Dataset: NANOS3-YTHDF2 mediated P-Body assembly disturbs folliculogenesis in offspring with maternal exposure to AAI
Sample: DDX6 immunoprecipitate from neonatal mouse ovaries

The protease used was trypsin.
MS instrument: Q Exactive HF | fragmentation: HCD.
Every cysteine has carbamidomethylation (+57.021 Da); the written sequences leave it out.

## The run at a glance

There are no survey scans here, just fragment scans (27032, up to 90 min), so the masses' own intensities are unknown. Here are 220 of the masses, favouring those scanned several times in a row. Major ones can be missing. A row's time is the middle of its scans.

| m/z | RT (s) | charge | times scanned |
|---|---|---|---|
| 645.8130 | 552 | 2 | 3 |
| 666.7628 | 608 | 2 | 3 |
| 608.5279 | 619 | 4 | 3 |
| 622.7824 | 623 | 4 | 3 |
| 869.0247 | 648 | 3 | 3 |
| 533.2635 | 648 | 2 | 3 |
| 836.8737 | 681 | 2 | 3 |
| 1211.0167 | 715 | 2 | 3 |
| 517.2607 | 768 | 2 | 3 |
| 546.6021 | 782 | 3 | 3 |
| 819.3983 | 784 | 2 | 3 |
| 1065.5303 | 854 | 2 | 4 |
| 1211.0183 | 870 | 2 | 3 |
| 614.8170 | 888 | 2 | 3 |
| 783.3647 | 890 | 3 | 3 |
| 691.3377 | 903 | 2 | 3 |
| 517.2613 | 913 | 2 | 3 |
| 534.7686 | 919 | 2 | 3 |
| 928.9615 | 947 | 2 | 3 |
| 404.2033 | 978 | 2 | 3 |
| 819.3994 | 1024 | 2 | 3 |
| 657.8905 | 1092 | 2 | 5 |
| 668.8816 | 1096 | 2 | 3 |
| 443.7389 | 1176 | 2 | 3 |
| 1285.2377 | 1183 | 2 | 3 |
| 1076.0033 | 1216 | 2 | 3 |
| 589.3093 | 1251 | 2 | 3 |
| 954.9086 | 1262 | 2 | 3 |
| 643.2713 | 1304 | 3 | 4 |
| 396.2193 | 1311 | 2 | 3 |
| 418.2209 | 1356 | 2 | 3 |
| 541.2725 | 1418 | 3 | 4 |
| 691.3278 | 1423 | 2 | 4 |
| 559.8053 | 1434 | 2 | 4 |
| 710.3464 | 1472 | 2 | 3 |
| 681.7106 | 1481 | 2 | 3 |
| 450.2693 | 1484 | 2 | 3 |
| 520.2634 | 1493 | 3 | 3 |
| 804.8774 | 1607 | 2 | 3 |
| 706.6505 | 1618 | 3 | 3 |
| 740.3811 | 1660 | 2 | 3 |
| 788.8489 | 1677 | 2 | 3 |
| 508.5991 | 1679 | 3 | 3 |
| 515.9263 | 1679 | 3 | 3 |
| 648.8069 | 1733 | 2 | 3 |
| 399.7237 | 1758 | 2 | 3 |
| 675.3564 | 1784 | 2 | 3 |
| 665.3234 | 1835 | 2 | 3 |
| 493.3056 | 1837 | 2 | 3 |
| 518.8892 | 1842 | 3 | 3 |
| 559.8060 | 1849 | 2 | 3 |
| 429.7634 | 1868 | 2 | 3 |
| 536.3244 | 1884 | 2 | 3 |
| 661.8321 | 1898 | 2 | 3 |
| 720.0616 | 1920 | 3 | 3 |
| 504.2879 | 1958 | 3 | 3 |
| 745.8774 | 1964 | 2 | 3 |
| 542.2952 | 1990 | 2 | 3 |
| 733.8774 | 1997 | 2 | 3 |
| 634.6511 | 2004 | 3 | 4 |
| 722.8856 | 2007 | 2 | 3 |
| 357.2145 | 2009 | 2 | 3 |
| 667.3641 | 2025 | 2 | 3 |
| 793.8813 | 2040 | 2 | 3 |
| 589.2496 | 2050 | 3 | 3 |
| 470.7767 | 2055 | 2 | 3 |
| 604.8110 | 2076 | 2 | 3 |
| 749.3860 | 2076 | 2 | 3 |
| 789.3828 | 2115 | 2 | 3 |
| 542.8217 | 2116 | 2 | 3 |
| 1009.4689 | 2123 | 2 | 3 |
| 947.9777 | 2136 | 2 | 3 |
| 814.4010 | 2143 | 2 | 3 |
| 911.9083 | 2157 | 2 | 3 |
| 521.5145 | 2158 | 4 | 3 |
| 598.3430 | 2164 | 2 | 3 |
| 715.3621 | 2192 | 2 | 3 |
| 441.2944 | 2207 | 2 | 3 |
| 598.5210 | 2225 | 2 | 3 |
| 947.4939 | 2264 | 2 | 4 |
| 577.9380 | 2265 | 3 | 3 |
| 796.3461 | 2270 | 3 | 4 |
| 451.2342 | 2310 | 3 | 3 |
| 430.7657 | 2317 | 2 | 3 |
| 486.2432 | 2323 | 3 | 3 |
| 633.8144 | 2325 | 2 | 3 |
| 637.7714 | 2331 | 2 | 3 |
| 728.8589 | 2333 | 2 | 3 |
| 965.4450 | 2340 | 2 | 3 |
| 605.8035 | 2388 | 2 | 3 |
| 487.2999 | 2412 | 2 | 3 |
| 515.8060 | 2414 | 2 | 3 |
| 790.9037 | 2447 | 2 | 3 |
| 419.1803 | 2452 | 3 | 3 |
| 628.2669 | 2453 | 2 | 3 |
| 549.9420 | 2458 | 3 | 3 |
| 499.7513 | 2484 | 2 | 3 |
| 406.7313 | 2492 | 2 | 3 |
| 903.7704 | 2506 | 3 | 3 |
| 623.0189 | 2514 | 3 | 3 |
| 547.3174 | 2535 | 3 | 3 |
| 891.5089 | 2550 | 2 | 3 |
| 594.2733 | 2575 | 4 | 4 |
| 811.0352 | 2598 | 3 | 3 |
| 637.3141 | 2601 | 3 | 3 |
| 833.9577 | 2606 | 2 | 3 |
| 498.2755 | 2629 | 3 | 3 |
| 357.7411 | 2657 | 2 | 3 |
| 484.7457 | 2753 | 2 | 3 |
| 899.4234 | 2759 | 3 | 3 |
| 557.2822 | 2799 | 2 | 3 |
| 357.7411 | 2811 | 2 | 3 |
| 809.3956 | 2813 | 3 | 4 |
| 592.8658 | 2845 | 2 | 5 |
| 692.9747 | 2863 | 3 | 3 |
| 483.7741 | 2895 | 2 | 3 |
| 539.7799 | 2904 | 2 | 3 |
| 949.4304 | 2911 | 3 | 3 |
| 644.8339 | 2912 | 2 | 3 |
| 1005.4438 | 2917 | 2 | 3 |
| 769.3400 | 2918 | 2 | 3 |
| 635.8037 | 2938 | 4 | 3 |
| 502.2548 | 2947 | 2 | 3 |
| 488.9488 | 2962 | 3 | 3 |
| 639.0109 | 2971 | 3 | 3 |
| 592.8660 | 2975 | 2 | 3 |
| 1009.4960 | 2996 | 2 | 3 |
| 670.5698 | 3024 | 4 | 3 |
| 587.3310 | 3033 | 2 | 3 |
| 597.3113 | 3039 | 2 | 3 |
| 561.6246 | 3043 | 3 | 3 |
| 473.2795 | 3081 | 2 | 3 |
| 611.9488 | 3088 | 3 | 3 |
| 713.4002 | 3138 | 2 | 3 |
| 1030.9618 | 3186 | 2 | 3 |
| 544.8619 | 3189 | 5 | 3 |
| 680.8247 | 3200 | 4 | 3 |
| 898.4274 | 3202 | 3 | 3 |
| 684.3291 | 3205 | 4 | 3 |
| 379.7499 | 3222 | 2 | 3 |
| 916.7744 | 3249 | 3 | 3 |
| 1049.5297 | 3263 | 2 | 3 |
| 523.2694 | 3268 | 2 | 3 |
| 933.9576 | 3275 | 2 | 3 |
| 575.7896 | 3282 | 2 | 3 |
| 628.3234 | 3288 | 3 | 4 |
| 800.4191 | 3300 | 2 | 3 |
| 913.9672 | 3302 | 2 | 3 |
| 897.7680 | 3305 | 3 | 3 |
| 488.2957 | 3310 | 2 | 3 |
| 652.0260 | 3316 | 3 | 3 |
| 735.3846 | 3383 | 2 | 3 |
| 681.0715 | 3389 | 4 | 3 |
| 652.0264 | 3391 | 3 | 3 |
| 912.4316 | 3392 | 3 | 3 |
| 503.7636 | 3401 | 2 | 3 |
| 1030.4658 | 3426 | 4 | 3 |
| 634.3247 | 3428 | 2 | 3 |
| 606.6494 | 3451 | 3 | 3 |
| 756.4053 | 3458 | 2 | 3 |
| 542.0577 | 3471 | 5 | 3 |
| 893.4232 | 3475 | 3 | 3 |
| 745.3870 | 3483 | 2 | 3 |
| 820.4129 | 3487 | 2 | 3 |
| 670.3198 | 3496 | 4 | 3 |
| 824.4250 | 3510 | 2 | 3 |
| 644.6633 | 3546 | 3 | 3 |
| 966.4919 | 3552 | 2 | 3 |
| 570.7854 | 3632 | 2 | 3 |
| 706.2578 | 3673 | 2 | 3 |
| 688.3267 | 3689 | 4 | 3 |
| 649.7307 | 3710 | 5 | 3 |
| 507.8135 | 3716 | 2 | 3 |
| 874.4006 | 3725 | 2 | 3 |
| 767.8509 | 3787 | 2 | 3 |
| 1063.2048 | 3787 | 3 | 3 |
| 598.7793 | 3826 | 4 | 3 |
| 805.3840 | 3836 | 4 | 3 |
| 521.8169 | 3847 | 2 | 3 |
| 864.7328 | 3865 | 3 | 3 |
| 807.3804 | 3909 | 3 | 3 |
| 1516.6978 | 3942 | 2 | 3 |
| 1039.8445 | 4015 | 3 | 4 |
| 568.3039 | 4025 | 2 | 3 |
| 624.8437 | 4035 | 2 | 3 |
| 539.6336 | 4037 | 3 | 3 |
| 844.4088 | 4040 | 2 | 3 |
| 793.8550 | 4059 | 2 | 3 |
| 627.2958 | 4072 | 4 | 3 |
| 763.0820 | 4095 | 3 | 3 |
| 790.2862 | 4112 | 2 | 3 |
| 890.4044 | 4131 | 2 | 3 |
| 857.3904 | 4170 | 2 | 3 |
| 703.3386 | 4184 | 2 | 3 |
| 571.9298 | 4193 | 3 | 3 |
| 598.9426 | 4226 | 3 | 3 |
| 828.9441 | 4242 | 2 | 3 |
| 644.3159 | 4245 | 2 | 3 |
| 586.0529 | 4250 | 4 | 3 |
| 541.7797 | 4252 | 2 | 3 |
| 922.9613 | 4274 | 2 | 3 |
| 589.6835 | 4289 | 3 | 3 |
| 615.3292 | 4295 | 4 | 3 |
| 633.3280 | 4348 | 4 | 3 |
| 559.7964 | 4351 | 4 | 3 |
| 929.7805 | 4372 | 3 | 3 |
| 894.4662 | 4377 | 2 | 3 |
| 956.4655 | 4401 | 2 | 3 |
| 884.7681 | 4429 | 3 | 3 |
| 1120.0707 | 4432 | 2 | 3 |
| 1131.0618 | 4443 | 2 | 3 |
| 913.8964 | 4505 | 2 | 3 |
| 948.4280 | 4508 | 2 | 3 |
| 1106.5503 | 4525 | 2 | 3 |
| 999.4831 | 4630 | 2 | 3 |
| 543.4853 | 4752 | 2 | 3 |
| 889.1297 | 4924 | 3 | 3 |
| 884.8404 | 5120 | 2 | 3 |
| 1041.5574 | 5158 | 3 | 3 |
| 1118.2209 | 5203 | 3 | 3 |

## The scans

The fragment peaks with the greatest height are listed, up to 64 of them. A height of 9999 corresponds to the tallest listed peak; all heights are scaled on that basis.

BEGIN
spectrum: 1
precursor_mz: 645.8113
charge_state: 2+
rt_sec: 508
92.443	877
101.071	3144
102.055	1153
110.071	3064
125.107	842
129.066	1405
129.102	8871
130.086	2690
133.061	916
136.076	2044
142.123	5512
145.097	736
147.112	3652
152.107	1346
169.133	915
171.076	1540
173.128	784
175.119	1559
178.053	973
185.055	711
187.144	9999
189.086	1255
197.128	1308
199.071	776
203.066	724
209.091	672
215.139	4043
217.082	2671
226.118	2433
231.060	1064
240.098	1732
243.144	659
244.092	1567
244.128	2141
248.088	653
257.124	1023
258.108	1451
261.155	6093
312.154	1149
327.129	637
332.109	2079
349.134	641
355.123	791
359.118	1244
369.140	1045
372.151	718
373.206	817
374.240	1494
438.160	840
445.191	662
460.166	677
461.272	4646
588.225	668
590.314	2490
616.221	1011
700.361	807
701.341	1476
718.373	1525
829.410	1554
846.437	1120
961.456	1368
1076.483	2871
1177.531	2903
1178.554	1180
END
Annotation: y1 (147.112); y2 (261.155); y3 (374.240); y4 (461.272); y5 (590.314); y6 (718.373); y7 (846.437); y8 (961.456); y9 (1076.483); y10 (1177.531); b2 (215.139); b4 (445.191); y1-H2O (129.102); y1-NH3 (130.086); y2-H2O (243.144); y2-NH3 (244.128); y6-H2O (700.361); y6-NH3 (701.341); y7-NH3 (829.410); b2-H2O (197.128); b3-H2O (312.154); a2 (187.144); internal-TD-CO (189.086); internal-TD-H2O (199.071); internal-DD-CO (203.066); internal-TD (217.082); internal-DD (231.060); internal-QE-H2O (240.098); internal-DQ (244.092); internal-QQ (257.124); internal-QE (258.108); internal-TDD (332.109); internal-DDQ (359.118); internal-DQQ (372.151); internal-TDDQ (460.166); imm. Q (101.071); imm. E (102.055)
Rank 1: ITDDQQESLNK
Confidence in the match: high, 99%
Protein: Lupus La protein homolog (Ssb, P32067)

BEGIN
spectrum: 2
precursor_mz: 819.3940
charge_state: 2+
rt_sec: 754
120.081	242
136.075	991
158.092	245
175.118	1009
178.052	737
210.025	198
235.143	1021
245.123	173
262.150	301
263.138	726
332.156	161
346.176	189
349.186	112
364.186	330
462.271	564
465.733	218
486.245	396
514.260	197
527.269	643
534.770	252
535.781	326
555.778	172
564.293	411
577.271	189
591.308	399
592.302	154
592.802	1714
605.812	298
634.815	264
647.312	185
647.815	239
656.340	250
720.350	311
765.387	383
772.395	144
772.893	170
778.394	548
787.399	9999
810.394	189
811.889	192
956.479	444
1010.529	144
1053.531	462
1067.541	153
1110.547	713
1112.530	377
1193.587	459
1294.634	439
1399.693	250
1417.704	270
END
Annotation: y1 (175.118); y2 (262.150); y3 (349.186); y5 (591.308); y6 (720.350); y9 2+ (535.781); y10 2+ (564.293); b2 (263.138); b3 (364.186); y1-NH3 (158.092); y2-NH3 (245.123); y3-NH3 (332.156); y8-NH3 (956.479); y9-NH3 (1053.531); y9-NH3 2+ (527.269); y10-NH3 (1110.547); y10-NH3 2+ (555.778); b3-H2O (346.176); b10-CH4SO (1112.530); a2 (235.143); parent-CH4SO 2+ (787.399); parent-H2O 2+ (810.394); imm. Y (136.075)
Rank 1: VYTM[Oxidation]GPPREELSSR
Confidence in the match: fairly high, 90%

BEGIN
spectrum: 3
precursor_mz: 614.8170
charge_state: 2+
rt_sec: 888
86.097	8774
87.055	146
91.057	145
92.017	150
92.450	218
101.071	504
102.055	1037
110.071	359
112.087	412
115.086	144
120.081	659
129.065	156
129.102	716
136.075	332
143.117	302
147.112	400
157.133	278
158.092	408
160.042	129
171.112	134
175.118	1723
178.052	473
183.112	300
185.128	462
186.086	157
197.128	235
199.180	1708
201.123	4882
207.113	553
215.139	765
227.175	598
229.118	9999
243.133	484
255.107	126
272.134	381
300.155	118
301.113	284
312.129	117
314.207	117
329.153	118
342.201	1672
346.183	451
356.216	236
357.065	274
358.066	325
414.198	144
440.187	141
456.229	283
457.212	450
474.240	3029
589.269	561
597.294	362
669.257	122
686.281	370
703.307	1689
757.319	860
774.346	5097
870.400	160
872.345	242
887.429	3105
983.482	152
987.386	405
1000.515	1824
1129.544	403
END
Annotation: y1 (175.118); y3 (346.183); y4 (474.240); y5 (589.269); y6 (703.307); y7 (774.346); y8 (887.429); y9 (1000.515); b2 (229.118); b3 (342.201); y1-NH3 (158.092); y2-NH3 (272.134); y3-NH3 (329.153); y4-H2O (456.229); y4-NH3 (457.212); y6-NH3 (686.281); y7-NH3 (757.319); y8-NH3 (870.400); y9-NH3 (983.482); a2 (201.123); a3 (314.207); internal-IA-CO (157.133); internal-IA (185.128); internal-AN (186.086); internal-II-CO (199.180); internal-EI-CO (215.139); internal-II (227.175); internal-EI (243.133); internal-AND (301.113); internal-EII (356.216); internal-IAND (414.198); imm. L/I (86.097); imm. N (87.055); imm. Q (101.071); imm. E (102.055); imm. R-NH3 (112.087)
Rank 1: VEIIANDQGNR
Confidence in the match: high, 99%
Protein: Heat shock cognate 71 kDa protein (Hspa8, P63017) (or a close relative)

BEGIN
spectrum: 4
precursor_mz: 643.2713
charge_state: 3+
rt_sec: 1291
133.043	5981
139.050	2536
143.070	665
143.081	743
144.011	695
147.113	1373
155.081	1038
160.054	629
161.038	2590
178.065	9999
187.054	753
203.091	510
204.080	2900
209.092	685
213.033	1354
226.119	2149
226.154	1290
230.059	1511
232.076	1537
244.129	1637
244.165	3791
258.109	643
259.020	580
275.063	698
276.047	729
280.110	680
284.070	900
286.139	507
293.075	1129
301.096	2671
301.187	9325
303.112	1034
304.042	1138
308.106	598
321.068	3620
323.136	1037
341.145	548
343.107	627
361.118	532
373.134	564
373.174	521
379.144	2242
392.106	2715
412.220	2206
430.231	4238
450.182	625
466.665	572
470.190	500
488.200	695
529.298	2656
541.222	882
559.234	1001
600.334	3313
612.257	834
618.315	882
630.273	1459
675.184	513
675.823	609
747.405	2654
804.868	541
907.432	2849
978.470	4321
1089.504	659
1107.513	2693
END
Annotation: y1 (147.113); y2 (244.165); y3 (301.187); y4 (430.231); y5 (529.298); y6 (600.334); y7 (747.405); y8 (907.432); y9 (978.470); y10 (1107.513); y12 2+ (675.823); b2 (321.068); b3 (392.106); y2-H2O (226.154); y4-H2O (412.220); y10-H2O (1089.504); b6-H2O (675.184); b8-H2O 2+ (466.665); a1 (133.043); a2 (293.075); internal-AA (143.081); internal-GP (155.081); internal-CA-CO (204.080); internal-CA (232.076); internal-DK (244.129); internal-AAD (258.109); internal-CF-CO (280.110); internal-VEG (286.139); internal-CAA (303.112); internal-CF (308.106); internal-EAC-H2O (343.107); internal-EAC (361.118); internal-AADD (373.134); internal-DKE (373.174); internal-ACF (379.144); internal-ACFA (450.182); internal-DDKE (488.200)
Rank 1: CCAADDKEACFAVEGPK
Confidence in the match: high, 99%
Protein: Albumin (ALB, P02769, Bos taurus), a common contaminant

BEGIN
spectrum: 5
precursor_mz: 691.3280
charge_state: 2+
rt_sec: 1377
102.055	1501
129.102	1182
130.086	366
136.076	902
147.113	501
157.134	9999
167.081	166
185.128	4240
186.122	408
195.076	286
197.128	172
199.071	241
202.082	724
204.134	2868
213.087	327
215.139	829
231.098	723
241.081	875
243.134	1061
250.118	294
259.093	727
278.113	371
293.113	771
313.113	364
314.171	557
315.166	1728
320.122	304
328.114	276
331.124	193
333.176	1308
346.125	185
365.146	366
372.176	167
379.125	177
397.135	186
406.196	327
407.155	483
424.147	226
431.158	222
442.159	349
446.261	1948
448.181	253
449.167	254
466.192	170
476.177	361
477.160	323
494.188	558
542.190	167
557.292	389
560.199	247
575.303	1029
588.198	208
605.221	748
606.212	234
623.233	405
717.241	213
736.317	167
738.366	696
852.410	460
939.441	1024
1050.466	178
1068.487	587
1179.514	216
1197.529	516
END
Annotation: y1 (147.113); y2 (204.134); y3 (333.176); y4 (446.261); y5 (575.303); y6 (738.366); y7 (852.410); y8 (939.441); y9 (1068.487); y10 (1197.529); b2 (185.128); b3 (314.171); y1-H2O (129.102); y1-NH3 (130.086); y2-H2O (186.122); y3-H2O (315.166); y5-H2O (557.292); y9-H2O (1050.466); y10-H2O (1179.514); a2 (157.134); internal-SN (202.082); internal-LE-CO (215.139); internal-EE-CO (231.098); internal-EE-H2O (241.081); internal-LE (243.134); internal-NY-CO (250.118); internal-EE (259.093); internal-NY (278.113); internal-YE (293.113); internal-ESN-H2O (313.113); internal-EES-H2O (328.114); internal-ESN (331.124); internal-EES (346.125); internal-SNY (365.146); internal-LEE (372.176); internal-YEL (406.196); internal-NYE (407.155); internal-ESNY (494.188); imm. E (102.055); imm. Y (136.076)
Rank 1: ALEESNYELEGK
Confidence in the match: high, 99%
Protein: Keratin, type I cytoskeletal 10 (KRT10, P13645, Homo sapiens) (or a close relative), a common contaminant

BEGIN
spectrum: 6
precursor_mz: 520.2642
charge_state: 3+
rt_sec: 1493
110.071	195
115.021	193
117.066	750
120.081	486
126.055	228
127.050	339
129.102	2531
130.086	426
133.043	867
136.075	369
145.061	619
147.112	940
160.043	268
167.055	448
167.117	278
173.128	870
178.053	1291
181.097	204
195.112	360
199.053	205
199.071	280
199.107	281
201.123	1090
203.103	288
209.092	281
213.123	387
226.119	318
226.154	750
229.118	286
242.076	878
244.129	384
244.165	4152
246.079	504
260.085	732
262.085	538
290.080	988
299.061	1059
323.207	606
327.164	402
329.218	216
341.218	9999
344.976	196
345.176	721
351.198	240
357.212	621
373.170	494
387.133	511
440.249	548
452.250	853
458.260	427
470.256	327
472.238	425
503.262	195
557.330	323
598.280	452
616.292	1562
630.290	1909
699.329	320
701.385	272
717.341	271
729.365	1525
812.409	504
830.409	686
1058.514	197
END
Annotation: y1 (147.112); y2 (244.165); y3 (341.218); y4 (470.256); y5 (630.290); y9 (1058.514); b2 (145.061); b3 (260.085); b4 (373.170); b6 (616.292); y1-H2O (129.102); y1-NH3 (130.086); y2-H2O (226.154); y3-H2O (323.207); y4-H2O (452.250); b2-H2O (127.050); b3-H2O (242.076); b6-H2O (598.280); b8-H2O (812.409); a2 (117.066); a4 (345.176); internal-PP-CO (167.117); internal-TV-CO (173.128); internal-PP (195.112); internal-TV (201.123); internal-DI (229.118); internal-KD (244.129); internal-CE-CO (262.085); internal-CE (290.080); internal-DIK (357.212); internal-CEP (387.133); internal-KDIT (458.260); internal-DIKD (472.238); imm. C(cam) (133.043)
Rank 1: GSDIKDITVCEPPK
Confidence in the match: medium, 65%
Close rivals: GSDIKDLTVCEPPK - very low, 30%
The sequence fits with Ile and with Leu.
Protein: Protein LSM14 homolog B (Lsm14b, Q8CGC4) (or a close relative)

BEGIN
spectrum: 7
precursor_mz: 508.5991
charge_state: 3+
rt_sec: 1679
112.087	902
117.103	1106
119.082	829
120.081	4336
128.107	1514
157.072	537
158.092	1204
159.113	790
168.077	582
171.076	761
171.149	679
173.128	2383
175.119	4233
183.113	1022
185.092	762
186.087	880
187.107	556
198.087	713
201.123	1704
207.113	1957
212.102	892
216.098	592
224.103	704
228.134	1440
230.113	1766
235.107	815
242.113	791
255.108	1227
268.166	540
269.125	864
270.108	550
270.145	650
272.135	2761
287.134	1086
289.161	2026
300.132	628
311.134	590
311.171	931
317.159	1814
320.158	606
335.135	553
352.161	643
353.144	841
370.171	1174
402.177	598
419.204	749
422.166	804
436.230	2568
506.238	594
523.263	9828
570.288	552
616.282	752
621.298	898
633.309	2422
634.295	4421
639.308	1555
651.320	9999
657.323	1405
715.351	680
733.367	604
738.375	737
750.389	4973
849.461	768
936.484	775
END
Annotation: y1 (175.119); y2 (289.161); y3 (436.230); y4 (523.263); y5 (651.320); y6 (750.389); y7 (849.461); y8 (936.484); b2 (201.123); y1-NH3 (158.092); y2-NH3 (272.135); y3-NH3 (419.204); y4-NH3 (506.238); y5-H2O (633.309); y5-NH3 (634.295); y5-H2O 2+ (317.159); y6-NH3 (733.367); b2-H2O (183.113); b3-H2O (311.171); b6-H2O (570.288); b7-H2O (657.323); a2 (173.128); internal-SV-CO (159.113); internal-QG (186.087); internal-SV (187.107); internal-QS-H2O (198.087); internal-SF-CO (207.113); internal-TQ-H2O (212.102); internal-QS (216.098); internal-VQ (228.134); internal-TQ (230.113); internal-SF (235.107); internal-TQG-H2O (269.125); internal-TQG (287.134); imm. R-NH3 (112.087); imm. F (120.081)
Rank 1: VTQGTTSVVQSFNR
Confidence in the match: high, 99%

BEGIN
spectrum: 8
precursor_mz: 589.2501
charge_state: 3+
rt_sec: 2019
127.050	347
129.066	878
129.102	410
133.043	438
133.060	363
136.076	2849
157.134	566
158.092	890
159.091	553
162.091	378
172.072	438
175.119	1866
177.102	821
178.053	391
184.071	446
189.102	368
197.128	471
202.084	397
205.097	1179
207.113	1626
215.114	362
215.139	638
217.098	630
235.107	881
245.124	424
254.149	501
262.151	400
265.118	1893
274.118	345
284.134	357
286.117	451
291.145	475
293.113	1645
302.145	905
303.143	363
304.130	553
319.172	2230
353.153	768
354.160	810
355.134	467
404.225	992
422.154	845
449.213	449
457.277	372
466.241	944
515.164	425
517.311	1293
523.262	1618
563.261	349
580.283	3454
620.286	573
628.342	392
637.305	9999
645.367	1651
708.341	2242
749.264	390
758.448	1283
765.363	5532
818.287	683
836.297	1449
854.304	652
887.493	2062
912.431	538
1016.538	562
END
Annotation: y1 (175.119); y2 (262.151); y3 (319.172); y4 (466.241); y5 (523.262); y6 (580.283); y7 (637.305); y8 (708.341); y9 (765.363); y10 (912.431); b2 (235.107); b10 (854.304); y1-NH3 (158.092); y2-NH3 (245.124); y3-NH3 (302.145); y4-NH3 (449.213); y6-NH3 (563.261); b2-H2O (217.098); b3-H2O (304.130); b9-H2O (749.264); b10-H2O (836.297); a2 (207.113); internal-GA (129.066); internal-GGG (172.072); internal-FG-CO (177.102); internal-GGS-H2O (184.071); internal-GGS (202.084); internal-FG (205.097); imm. C(cam) (133.043)
Rank 1: FSSCGGGGGSFGAGGGFGSR
Confidence in the match: high, 99%
Protein: Keratin, type II cytoskeletal 1 (KRT1, P04264, Homo sapiens) (or a close relative), a common contaminant

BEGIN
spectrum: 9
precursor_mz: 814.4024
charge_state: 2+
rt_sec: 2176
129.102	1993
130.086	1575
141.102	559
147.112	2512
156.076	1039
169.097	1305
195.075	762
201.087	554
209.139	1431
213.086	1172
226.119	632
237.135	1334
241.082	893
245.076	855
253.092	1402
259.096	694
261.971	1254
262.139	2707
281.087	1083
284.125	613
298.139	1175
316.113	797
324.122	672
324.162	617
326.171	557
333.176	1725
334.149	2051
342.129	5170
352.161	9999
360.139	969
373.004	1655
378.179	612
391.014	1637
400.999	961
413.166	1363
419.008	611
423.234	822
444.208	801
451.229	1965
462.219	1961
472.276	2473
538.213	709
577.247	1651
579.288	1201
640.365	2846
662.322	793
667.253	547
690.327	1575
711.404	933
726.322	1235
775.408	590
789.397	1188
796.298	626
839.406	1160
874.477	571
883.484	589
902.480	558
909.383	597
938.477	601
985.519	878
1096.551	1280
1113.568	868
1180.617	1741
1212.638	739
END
Annotation: y1 (147.112); y2 (262.139); y3 (333.176); y4 (462.219); y5 (577.247); y6 (690.327); y7 (789.397); y8 (902.480); b3 (352.161); b4 (451.229); b5 (579.288); b6 (726.322); b7 (839.406); b8 (938.477); y1-H2O (129.102); y1-NH3 (130.086); y4-H2O (444.208); y9-CH4SO (985.519); y11-CH4SO (1212.638); b3-H2O (334.149); b6-CH4SO (662.322); b7-CH4SO (775.408); b8-CH4SO (874.477); a3 (324.162); a4 (423.234); internal-EA (201.087); internal-HV-CO (209.139); internal-HV (237.135); internal-DE (245.076); internal-DH (253.092); internal-DEA (316.113)
Rank 1: VDHVQM[Oxidation]IVLDEADK
Confidence in the match: high, 99%
Protein: Probable ATP-dependent RNA helicase DDX6 (Ddx6, P54823)

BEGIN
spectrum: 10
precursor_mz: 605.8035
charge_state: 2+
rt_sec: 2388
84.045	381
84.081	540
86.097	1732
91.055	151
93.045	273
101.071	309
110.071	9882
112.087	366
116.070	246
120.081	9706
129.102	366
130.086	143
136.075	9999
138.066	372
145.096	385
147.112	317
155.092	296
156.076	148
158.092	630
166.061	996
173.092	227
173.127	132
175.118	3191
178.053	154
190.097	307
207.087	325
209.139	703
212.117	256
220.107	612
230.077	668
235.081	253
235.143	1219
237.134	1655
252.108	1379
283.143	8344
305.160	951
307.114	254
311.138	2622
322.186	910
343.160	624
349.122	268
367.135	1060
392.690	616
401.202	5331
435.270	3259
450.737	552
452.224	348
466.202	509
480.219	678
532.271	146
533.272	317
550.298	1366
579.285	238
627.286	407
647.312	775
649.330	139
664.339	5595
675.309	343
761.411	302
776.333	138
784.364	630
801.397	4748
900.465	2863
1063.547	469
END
Annotation: y1 (175.118); y2 (322.186); y3 (435.270); y4 (550.298); y5 (664.339); y6 (801.397); y6 2+ (401.202); y7 (900.465); y7 2+ (450.737); y8 2+ (532.271); b2 (311.138); b6 (776.333); y1-NH3 (158.092); y2-NH3 (305.160); y4-NH3 (533.272); y5-NH3 (647.312); y6-NH3 (784.364); y6-NH3 2+ (392.690); a2 (283.143); internal-VH-CO (209.139); internal-ND (230.077); internal-VH (237.134); internal-HN (252.108); internal-NDI (343.160); internal-HND (367.135); internal-VHND (466.202); internal-HNDI (480.219); imm. L/I (86.097); imm. H (110.071); imm. R-NH3 (112.087); imm. F (120.081); imm. Y (136.075)
Rank 1: FYVHNDIFR
Confidence in the match: high, 99%
Protein: Ras GTPase-activating protein-binding protein 1 (G3bp1, P97855)

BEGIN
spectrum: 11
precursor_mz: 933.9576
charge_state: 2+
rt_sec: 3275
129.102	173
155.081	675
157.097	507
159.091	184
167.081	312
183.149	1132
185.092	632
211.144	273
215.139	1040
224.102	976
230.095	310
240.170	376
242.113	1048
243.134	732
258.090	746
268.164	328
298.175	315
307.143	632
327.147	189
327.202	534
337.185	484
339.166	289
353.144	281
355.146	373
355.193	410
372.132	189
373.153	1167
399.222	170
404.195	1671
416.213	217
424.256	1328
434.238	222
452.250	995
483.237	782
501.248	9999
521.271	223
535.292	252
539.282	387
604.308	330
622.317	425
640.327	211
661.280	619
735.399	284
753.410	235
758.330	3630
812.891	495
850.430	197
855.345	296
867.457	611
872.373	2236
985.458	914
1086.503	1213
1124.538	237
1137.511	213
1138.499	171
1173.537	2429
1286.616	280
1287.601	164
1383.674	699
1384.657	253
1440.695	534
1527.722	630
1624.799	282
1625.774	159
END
Annotation: y2 (307.143); y3 (404.195); y4 (501.248); y5 (661.280); y6 (758.330); y7 (872.373); y8 (985.458); y9 (1086.503); y10 (1173.537); y11 (1286.616); y12 (1383.674); y13 (1440.695); y14 (1527.722); y15 2+ (812.891); b2 (243.134); y1-H2O (129.102); y4-H2O (483.237); y7-NH3 (855.345); a2 (215.139); internal-GP (155.081); internal-PS-CO (157.097); internal-PS-H2O (167.081); internal-PI-CO (183.149); internal-PS (185.092); internal-PI (211.144); internal-PSG-H2O (224.102); internal-PC-CO (230.095); internal-PSG (242.113); internal-PC (258.090); internal-GPI (268.164); internal-PIS (298.175); internal-PSGP (339.166); internal-NPC (372.132); internal-PIST (399.222); internal-STIN (416.213); internal-PSGPI (452.250); internal-PSGPIS (539.282)
Rank 1: LEPSGPISTINPCPPCK
Confidence in the match: high, 99%
Protein: Immunoglobulin heavy constant gamma 2B (Ighg2b, P01867)

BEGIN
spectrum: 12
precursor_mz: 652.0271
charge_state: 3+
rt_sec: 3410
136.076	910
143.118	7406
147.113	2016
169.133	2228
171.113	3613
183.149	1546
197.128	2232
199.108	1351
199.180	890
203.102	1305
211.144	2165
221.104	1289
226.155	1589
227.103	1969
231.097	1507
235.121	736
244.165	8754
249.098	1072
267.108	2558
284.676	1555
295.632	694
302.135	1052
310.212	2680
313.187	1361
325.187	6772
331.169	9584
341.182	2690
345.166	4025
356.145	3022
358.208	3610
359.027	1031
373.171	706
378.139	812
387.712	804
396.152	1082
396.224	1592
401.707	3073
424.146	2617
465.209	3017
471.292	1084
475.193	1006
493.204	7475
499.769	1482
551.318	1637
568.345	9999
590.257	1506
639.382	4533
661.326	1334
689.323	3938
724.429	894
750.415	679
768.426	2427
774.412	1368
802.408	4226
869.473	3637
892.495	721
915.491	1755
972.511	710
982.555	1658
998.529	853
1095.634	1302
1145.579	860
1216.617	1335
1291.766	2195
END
Annotation: y1 (147.113); y2 (244.165); y3 (358.208); y4 (471.292); y5 (568.345); y5 2+ (284.676); y6 (639.382); y7 (768.426); y8 (869.473); y9 (982.555); y10 (1095.634); y12 (1291.766); b2 (171.113); b9 (972.511); y2-H2O (226.155); y3-NH3 (341.182); y5-NH3 (551.318); y7-H2O (750.415); a2 (143.118); internal-TEA (302.135); internal-PVL (310.212); internal-PLN (325.187); internal-PEE (356.145); internal-EEH-H2O (378.139); internal-EEH (396.152); internal-APLN (396.224); internal-PEEH (493.204); internal-PEEHP (590.257); internal-PEEHPV (689.323)
Rank 1: VAPEEHPVLLTEAPLNPK
Confidence in the match: fairly high, 95%
Protein: Actin, cytoplasmic 2 (Actg1, P63260) (or a close relative)

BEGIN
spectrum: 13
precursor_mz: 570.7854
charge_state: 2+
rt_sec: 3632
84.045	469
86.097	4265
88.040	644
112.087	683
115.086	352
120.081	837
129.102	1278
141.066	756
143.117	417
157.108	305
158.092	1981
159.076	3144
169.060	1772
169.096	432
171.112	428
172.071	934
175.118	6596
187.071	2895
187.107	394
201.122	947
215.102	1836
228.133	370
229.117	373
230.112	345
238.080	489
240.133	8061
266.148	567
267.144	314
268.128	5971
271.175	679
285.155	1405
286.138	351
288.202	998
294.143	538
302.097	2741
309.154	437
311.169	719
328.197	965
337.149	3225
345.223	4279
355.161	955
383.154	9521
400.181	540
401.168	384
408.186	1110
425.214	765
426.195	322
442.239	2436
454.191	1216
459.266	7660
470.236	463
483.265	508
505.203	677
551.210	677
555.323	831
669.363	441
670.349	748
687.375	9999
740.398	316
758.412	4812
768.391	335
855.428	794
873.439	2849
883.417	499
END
Annotation: y1 (175.118); y2 (288.202); y3 (345.223); y4 (459.266); y6 (687.375); y7 (758.412); y8 (873.439); b2 (169.060); b3 (268.128); b4 (383.154); b5 (454.191); y1-H2O (157.108); y1-NH3 (158.092); y2-NH3 (271.175); y3-NH3 (328.197); y4-NH3 (442.239); y5-NH3 (555.323); y6-H2O (669.363); y6-NH3 (670.349); y7-H2O (740.398); y8-H2O (855.428); b6-H2O (551.210); a1 (84.045); a2 (141.066); a3 (240.133); a4 (355.161); a5 (426.195); internal-GL-CO (143.117); internal-DA-CO (159.076); internal-GL (171.112); internal-NG (172.071); internal-DA (187.071); internal-VD-CO (187.107); internal-DI-CO (201.122); internal-VD (215.102); internal-IN (228.133); internal-DI (229.117); internal-ING (285.155); internal-VDA (286.138); internal-DAD (302.097); internal-DING (400.181); imm. L/I (86.097); imm. D (88.040); imm. R-NH3 (112.087)
Rank 1: [Gln->pyro-Glu]-QGVDADINGLR
Confidence in the match: high, 99%
Protein: Keratin, type I cytoskeletal 9 (KRT9, P35527, Homo sapiens) (or a close relative), a common contaminant

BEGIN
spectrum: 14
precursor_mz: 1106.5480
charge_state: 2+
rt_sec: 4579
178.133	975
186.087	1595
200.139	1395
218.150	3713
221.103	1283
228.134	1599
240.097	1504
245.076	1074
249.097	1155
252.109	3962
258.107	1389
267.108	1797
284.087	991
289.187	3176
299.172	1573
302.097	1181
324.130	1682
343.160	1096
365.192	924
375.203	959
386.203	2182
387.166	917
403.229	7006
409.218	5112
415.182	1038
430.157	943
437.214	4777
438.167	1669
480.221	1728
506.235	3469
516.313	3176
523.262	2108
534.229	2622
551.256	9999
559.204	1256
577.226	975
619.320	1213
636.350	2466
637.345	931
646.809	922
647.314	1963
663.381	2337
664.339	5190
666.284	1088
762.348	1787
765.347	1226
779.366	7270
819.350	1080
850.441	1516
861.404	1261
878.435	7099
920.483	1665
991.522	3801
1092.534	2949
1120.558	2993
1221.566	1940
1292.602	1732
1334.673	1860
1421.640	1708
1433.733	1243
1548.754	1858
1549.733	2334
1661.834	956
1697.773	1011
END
Annotation: y2 (218.150); y3 (289.187); y4 (403.229); y5 (516.313); y6 (663.381); y8 (920.483); y10 (1092.534); y11 (1221.566); y13 (1433.733); y14 (1548.754); y15 (1661.834); b4 (437.214); b5 (551.256); b6 (664.339); b7 (779.366); b8 (878.435); b9 (991.522); b10 (1120.558); b12 (1292.602); b12 2+ (646.809); b13 (1421.640); y2-H2O (200.139); y4-NH3 (386.203); b5-NH3 (534.229); b6-NH3 (647.314); b7-NH3 (762.348); b8-NH3 (861.404); a4 (409.218); a5 (523.262); a6 (636.350); a8 (850.441); internal-NA (186.087); internal-NI (228.134); internal-EQ-H2O (240.097); internal-N[Deamidated]E (245.076); internal-EH-H2O (249.097); internal-HN (252.109); internal-EQ (258.107); internal-EH (267.108); internal-EGN[Deamidated]-H2O (284.087); internal-INA (299.172); internal-EGN[Deamidated] (302.097); internal-GEH (324.130); internal-NID (343.160); internal-HNI (365.192); internal-FIN (375.203); internal-LEGN[Deamidated] (415.182); internal-GN[Deamidated]EQ (430.157); internal-HNID (480.221)
Rank 1: LGEHNIDVLEGN[Deamidated]EQFINAAK
Confidence in the match: high, 98%
Protein: Trypsin (P00761, Sus scrofa), a common contaminant

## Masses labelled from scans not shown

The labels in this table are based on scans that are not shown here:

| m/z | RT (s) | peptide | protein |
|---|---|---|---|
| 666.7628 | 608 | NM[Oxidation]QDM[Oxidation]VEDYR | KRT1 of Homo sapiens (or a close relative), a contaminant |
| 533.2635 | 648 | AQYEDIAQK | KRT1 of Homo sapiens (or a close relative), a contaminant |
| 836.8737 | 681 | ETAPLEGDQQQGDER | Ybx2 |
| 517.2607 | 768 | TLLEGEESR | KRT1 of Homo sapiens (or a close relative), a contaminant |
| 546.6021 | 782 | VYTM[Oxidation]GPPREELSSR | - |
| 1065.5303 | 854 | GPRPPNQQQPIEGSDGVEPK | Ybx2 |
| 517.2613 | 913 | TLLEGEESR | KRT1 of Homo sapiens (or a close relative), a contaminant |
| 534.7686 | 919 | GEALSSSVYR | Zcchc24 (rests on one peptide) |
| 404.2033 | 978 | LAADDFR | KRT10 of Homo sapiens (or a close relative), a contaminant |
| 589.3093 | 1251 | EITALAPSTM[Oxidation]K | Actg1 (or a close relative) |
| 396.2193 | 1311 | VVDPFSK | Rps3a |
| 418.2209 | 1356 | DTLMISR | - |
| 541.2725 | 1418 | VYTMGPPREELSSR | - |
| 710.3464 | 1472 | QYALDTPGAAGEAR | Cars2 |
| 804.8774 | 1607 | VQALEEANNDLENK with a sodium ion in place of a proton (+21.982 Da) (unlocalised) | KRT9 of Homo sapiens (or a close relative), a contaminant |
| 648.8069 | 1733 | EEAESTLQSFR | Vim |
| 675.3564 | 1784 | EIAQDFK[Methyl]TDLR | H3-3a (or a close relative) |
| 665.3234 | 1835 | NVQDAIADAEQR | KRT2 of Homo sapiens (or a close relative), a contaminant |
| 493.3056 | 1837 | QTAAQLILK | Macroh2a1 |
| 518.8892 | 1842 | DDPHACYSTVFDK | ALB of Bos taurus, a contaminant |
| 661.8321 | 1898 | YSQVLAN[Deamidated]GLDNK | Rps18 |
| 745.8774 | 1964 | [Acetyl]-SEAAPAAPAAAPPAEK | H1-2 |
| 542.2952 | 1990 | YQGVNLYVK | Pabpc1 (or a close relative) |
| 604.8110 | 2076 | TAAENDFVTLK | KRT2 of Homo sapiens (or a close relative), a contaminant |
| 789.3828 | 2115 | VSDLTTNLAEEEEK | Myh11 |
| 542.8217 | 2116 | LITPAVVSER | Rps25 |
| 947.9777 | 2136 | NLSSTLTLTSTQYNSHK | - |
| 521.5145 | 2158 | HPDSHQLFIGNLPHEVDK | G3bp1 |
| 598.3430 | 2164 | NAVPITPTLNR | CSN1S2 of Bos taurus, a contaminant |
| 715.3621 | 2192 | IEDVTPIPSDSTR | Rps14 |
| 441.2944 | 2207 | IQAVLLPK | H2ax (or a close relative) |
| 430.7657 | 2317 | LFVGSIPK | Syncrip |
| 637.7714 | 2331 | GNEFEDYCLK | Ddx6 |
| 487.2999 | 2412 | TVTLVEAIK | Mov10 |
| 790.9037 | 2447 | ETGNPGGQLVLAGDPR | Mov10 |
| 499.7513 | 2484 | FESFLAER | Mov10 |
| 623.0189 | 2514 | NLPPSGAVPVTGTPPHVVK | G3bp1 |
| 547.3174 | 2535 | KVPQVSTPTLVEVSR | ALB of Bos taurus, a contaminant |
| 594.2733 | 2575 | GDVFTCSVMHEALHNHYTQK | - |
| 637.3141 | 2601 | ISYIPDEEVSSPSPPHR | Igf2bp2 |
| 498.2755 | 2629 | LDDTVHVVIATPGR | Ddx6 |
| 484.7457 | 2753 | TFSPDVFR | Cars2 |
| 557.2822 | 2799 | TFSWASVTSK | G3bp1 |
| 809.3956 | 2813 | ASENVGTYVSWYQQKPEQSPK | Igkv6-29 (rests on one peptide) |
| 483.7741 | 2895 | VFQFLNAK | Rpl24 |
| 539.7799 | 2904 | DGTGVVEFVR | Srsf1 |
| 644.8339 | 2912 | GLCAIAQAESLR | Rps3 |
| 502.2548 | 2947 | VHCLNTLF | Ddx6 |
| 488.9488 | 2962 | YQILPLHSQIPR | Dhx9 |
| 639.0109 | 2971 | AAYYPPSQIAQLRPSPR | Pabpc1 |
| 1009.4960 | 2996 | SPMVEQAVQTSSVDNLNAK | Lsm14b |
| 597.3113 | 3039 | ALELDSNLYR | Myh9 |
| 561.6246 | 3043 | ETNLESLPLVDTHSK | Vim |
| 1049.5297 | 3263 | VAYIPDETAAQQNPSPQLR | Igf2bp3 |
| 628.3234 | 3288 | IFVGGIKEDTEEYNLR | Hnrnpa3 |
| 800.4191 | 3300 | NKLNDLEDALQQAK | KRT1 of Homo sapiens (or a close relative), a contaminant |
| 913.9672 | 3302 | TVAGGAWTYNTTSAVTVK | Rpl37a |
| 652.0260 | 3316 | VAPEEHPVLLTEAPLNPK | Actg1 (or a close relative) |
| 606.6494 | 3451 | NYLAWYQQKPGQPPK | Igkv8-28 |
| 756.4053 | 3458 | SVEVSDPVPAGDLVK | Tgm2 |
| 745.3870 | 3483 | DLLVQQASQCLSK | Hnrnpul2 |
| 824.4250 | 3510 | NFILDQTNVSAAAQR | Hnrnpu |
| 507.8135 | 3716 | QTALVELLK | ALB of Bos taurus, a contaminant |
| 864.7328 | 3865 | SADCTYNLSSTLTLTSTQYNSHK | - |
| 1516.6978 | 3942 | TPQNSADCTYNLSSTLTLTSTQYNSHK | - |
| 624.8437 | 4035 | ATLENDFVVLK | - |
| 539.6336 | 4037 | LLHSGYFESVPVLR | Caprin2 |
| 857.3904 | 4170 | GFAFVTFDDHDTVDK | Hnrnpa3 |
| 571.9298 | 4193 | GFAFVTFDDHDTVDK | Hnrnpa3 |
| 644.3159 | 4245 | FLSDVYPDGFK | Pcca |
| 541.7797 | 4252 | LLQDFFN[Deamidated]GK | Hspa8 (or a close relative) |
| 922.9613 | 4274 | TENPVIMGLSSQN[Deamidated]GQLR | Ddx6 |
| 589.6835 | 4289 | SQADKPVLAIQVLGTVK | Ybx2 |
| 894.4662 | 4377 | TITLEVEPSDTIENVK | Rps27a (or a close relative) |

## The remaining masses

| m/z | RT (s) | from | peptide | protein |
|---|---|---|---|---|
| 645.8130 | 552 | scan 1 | ITDDQQESLNK | Ssb |
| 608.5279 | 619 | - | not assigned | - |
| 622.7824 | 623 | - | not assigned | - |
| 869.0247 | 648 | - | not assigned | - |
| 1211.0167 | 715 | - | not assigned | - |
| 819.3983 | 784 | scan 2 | VYTM[Oxidation]GPPREELSSR | - |
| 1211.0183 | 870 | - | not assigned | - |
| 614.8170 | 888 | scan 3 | VEIIANDQGNR | Hspa8 (or a close relative) |
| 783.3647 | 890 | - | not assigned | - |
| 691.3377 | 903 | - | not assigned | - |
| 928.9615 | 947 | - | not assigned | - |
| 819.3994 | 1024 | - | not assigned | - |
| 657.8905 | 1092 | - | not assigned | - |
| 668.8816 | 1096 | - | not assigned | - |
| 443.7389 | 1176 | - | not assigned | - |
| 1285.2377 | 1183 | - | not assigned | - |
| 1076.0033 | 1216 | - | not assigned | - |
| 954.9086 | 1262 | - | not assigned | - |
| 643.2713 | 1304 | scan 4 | CCAADDKEACFAVEGPK | ALB of Bos taurus, a contaminant |
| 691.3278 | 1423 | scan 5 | ALEESNYELEGK | KRT10 of Homo sapiens (or a close relative), a contaminant |
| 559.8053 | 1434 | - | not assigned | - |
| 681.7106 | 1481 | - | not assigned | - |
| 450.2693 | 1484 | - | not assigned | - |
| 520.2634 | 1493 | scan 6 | GSDIKDITVCEPPK (I or L uncertain) | Lsm14b (or a close relative) |
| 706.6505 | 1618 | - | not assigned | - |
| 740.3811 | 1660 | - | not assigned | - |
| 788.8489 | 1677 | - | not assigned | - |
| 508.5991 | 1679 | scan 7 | VTQGTTSVVQSFNR | - |
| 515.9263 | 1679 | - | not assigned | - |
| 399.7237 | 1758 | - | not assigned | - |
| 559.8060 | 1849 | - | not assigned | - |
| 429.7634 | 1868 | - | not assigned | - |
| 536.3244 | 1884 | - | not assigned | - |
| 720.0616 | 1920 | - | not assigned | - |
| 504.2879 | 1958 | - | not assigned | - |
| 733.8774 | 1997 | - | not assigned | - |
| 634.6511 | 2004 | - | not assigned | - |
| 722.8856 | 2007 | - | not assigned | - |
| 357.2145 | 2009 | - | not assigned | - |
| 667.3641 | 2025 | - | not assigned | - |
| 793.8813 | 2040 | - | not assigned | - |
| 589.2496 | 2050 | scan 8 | FSSCGGGGGSFGAGGGFGSR | KRT1 of Homo sapiens (or a close relative), a contaminant |
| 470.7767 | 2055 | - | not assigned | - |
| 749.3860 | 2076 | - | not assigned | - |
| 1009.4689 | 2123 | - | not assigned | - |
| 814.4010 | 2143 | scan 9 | VDHVQM[Oxidation]IVLDEADK | Ddx6 |
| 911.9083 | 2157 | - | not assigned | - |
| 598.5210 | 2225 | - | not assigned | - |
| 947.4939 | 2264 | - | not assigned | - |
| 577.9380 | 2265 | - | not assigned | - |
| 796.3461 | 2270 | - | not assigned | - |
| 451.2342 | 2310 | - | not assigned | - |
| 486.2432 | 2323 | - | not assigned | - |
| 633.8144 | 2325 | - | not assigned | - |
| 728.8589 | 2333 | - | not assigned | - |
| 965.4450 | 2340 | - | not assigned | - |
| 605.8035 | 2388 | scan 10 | FYVHNDIFR | G3bp1 |
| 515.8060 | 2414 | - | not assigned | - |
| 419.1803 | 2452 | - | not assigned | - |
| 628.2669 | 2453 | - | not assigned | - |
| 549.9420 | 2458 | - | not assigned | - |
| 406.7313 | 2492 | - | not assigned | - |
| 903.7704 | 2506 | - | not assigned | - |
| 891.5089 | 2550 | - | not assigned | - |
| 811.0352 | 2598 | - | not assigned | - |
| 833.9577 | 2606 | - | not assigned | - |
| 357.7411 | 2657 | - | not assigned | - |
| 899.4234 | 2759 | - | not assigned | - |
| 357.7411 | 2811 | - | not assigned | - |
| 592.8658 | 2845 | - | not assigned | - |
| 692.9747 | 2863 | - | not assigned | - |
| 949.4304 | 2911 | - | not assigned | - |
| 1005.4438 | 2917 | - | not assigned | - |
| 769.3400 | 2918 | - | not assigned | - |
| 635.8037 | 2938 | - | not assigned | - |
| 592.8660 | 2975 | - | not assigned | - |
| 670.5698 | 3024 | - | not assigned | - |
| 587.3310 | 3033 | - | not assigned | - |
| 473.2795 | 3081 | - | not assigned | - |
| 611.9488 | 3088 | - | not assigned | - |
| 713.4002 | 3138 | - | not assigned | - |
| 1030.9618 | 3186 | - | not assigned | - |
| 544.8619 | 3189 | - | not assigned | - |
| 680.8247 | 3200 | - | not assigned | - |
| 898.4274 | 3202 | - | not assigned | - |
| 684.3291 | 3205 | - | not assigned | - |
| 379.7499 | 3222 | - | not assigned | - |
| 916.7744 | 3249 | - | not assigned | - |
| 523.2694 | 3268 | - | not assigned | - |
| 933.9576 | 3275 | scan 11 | LEPSGPISTINPCPPCK | Ighg2b |
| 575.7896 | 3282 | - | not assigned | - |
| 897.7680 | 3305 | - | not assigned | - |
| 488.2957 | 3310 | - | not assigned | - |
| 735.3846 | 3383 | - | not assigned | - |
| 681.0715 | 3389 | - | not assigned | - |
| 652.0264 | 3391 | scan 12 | VAPEEHPVLLTEAPLNPK | Actg1 (or a close relative) |
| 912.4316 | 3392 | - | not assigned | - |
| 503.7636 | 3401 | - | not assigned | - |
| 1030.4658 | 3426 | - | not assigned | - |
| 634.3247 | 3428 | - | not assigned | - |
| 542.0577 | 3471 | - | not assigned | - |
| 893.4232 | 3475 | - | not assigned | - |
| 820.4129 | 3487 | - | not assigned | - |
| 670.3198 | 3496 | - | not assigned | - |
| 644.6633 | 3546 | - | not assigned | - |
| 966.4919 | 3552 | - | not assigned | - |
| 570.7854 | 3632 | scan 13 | [Gln->pyro-Glu]-QGVDADINGLR | KRT9 of Homo sapiens (or a close relative), a contaminant |
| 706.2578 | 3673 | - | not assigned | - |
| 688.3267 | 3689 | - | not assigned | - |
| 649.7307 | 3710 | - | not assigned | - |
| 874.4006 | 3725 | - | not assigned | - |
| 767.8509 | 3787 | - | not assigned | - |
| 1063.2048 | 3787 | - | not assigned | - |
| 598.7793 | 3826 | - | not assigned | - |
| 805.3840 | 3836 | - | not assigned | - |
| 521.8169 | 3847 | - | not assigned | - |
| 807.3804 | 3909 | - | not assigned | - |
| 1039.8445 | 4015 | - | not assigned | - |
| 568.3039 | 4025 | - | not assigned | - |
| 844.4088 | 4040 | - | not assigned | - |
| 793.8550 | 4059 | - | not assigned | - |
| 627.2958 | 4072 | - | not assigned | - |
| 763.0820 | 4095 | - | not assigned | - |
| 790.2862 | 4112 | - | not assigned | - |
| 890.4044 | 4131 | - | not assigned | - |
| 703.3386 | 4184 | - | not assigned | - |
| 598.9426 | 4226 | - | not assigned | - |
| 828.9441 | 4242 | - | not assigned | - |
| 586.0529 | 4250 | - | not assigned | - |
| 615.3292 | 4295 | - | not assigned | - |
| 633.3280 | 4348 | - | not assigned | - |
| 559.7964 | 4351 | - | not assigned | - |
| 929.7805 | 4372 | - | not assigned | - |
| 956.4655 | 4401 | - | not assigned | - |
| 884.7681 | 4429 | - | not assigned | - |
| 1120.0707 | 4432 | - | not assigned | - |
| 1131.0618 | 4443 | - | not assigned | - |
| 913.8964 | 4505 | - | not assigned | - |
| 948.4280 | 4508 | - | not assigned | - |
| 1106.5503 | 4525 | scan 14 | LGEHNIDVLEGN[Deamidated]EQFINAAK | Trypsin (P00761) of Sus scrofa, a contaminant |
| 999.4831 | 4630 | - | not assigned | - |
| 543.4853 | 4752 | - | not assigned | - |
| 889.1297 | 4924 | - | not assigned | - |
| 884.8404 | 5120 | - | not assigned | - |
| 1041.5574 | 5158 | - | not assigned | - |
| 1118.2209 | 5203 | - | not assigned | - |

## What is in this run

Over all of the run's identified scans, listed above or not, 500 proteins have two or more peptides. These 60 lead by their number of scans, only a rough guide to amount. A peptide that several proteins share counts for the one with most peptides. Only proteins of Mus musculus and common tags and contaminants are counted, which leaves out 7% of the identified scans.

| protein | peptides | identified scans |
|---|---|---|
| Albumin (ALB, P02769, Bos taurus), a common contaminant | 53 | 231 |
| Keratin, type II cytoskeletal 1 (KRT1, P04264, Homo sapiens), a common contaminant | 54 | 191 |
| Trypsin (P00761, Sus scrofa), a common contaminant | 20 | 160 |
| Probable ATP-dependent RNA helicase DDX6 (Ddx6, P54823) | 35 | 153 |
| Keratin, type I cytoskeletal 10 (KRT10, P13645, Homo sapiens), a common contaminant | 40 | 146 |
| Keratin, type I cytoskeletal 9 (KRT9, P35527, Homo sapiens), a common contaminant | 39 | 130 |
| Actin, cytoplasmic 2 (Actg1, P63260) | 26 | 110 |
| Myosin-10 (Myh10, Q61879) | 74 | 108 |
| Filamin-A (Flna, Q8BTM8) | 72 | 96 |
| Histone H4 (H4c1, P62806) | 11 | 88 |
| Putative helicase MOV-10 (Mov10, P23249) | 45 | 83 |
| Ras GTPase-activating protein-binding protein 1 (G3bp1, P97855) | 21 | 83 |
| Polyadenylate-binding protein 1 (Pabpc1, P29341) | 29 | 80 |
| Keratin, type II cytoskeletal 2 epidermal (KRT2, P35908, Homo sapiens), a common contaminant | 36 | 77 |
| Y-box-binding protein 2 (Ybx2, Q9Z2C8) | 19 | 77 |
| Regulator of nonsense transcripts 1 (Upf1, Q9EPU0) | 43 | 68 |
| ATP-dependent RNA helicase A (Dhx9, O70133) | 35 | 60 |
| Insulin-like growth factor 2 mRNA-binding protein 2 (Igf2bp2, Q5SF07) | 23 | 53 |
| Heat shock cognate 71 kDa protein (Hspa8, P63017) | 25 | 50 |
| Vimentin (Vim, P20152) | 25 | 50 |
| Protein LSM14 homolog B (Lsm14b, Q8CGC4) | 23 | 50 |
| Immunoglobulin heavy constant gamma 2B (Ighg2b, P01867) | 17 | 45 |
| Heterogeneous nuclear ribonucleoprotein U (Hnrnpu, Q8VEK3) | 23 | 44 |
| Histone H2B type 1-C/E/G (H2bc4, Q6ZWY9) (or a close relative) | 7 | 44 |
| Heterogeneous nuclear ribonucleoprotein A3 (Hnrnpa3, Q8BG05) | 18 | 43 |
| Pre-mRNA-processing-splicing factor 8 (Prpf8, Q99PV0) | 34 | 41 |
| Clathrin heavy chain 1 (Cltc, Q68FD5) | 31 | 41 |
| Probable cysteine--tRNA ligase, mitochondrial (Cars2, Q8BYM8) | 23 | 41 |
| Unconventional myosin-Ib (Myo1b, P46735) | 29 | 40 |
| U5 small nuclear ribonucleoprotein 200 kDa helicase (Snrnp200, Q6P4T2) | 31 | 36 |
| RNA-binding protein FXR1 (Fxr1, Q61584) | 24 | 36 |
| Heterogeneous nuclear ribonucleoprotein M (Hnrnpm, Q9D0E1) | 17 | 31 |
| Insulin-like growth factor 2 mRNA-binding protein 3 (Igf2bp3, Q9CPN8) | 17 | 31 |
| Heterogeneous nuclear ribonucleoprotein K (Hnrnpk, P61979) | 15 | 31 |
| ELAV-like protein 2 (Elavl2, Q60899) | 15 | 30 |
| Constitutive coactivator of PPAR-gamma-like protein 1 (FAM120A, Q6A0A9) | 24 | 28 |
| Myosin-9 (Myh9, Q8VDD5) | 21 | 28 |
| Fragile X messenger ribonucleoprotein 1 (Fmr1, P35922) | 17 | 28 |
| Unconventional myosin-VI (Myo6, Q64331) | 22 | 26 |
| U4/U6.U5 tri-snRNP-associated protein 1 (Sart1, Q9Z315) | 18 | 26 |
| Probable ATP-dependent RNA helicase DDX5 (Ddx5, Q61656) | 16 | 26 |
| Heterogeneous nuclear ribonucleoprotein L (Hnrnpl, Q8R081) | 15 | 26 |
| ENSMUSG00000076577 protein (Igkv8-30, Q52L64) | 15 | 26 |
| Myosin light polypeptide 6 (Myl6, Q60605) | 9 | 26 |
| Collagen alpha-1(I) chain (Col1a1, P11087) | 15 | 25 |
| Small ribosomal subunit protein uS4 (Rps9, Q6ZWN5) | 12 | 25 |
| Small ribosomal subunit protein eS8 (Rps8, P62242) | 8 | 25 |
| Interleukin enhancer-binding factor 3 (Ilf3, Q9Z1X4) | 18 | 24 |
| Matrin-3 (Matr3, Q8K310) | 15 | 24 |
| Inositol-3-phosphate synthase 1 (Isyna1, Q9JHU9) | 12 | 24 |
| Plectin (Plec, Q9QXS1) | 21 | 23 |
| Splicing factor 3B subunit 3 (Sf3b3, Q921M3) | 17 | 23 |
| Keratin, type I cytoskeletal 14 (KRT14, P02533, Homo sapiens), a common contaminant | 16 | 23 |
| Serine/arginine-rich splicing factor 1 (Srsf1, Q6PDM2) | 11 | 23 |
| Histone H2AX (H2ax, P27661) (or a close relative) | 5 | 22 |
| 116 kDa U5 small nuclear ribonucleoprotein component (Eftud2, O08810) | 18 | 21 |
| Keratin, type II cytoskeletal 6A (KRT6A, P02538, Homo sapiens), a common contaminant | 15 | 21 |
| Heterogeneous nuclear ribonucleoprotein Q (Syncrip, Q7TMK9) | 13 | 21 |
| Small ribosomal subunit protein uS3 (Rps3, P62908) | 13 | 21 |
| Polypyrimidine tract-binding protein 1 (Ptbp1, P17225) | 13 | 21 |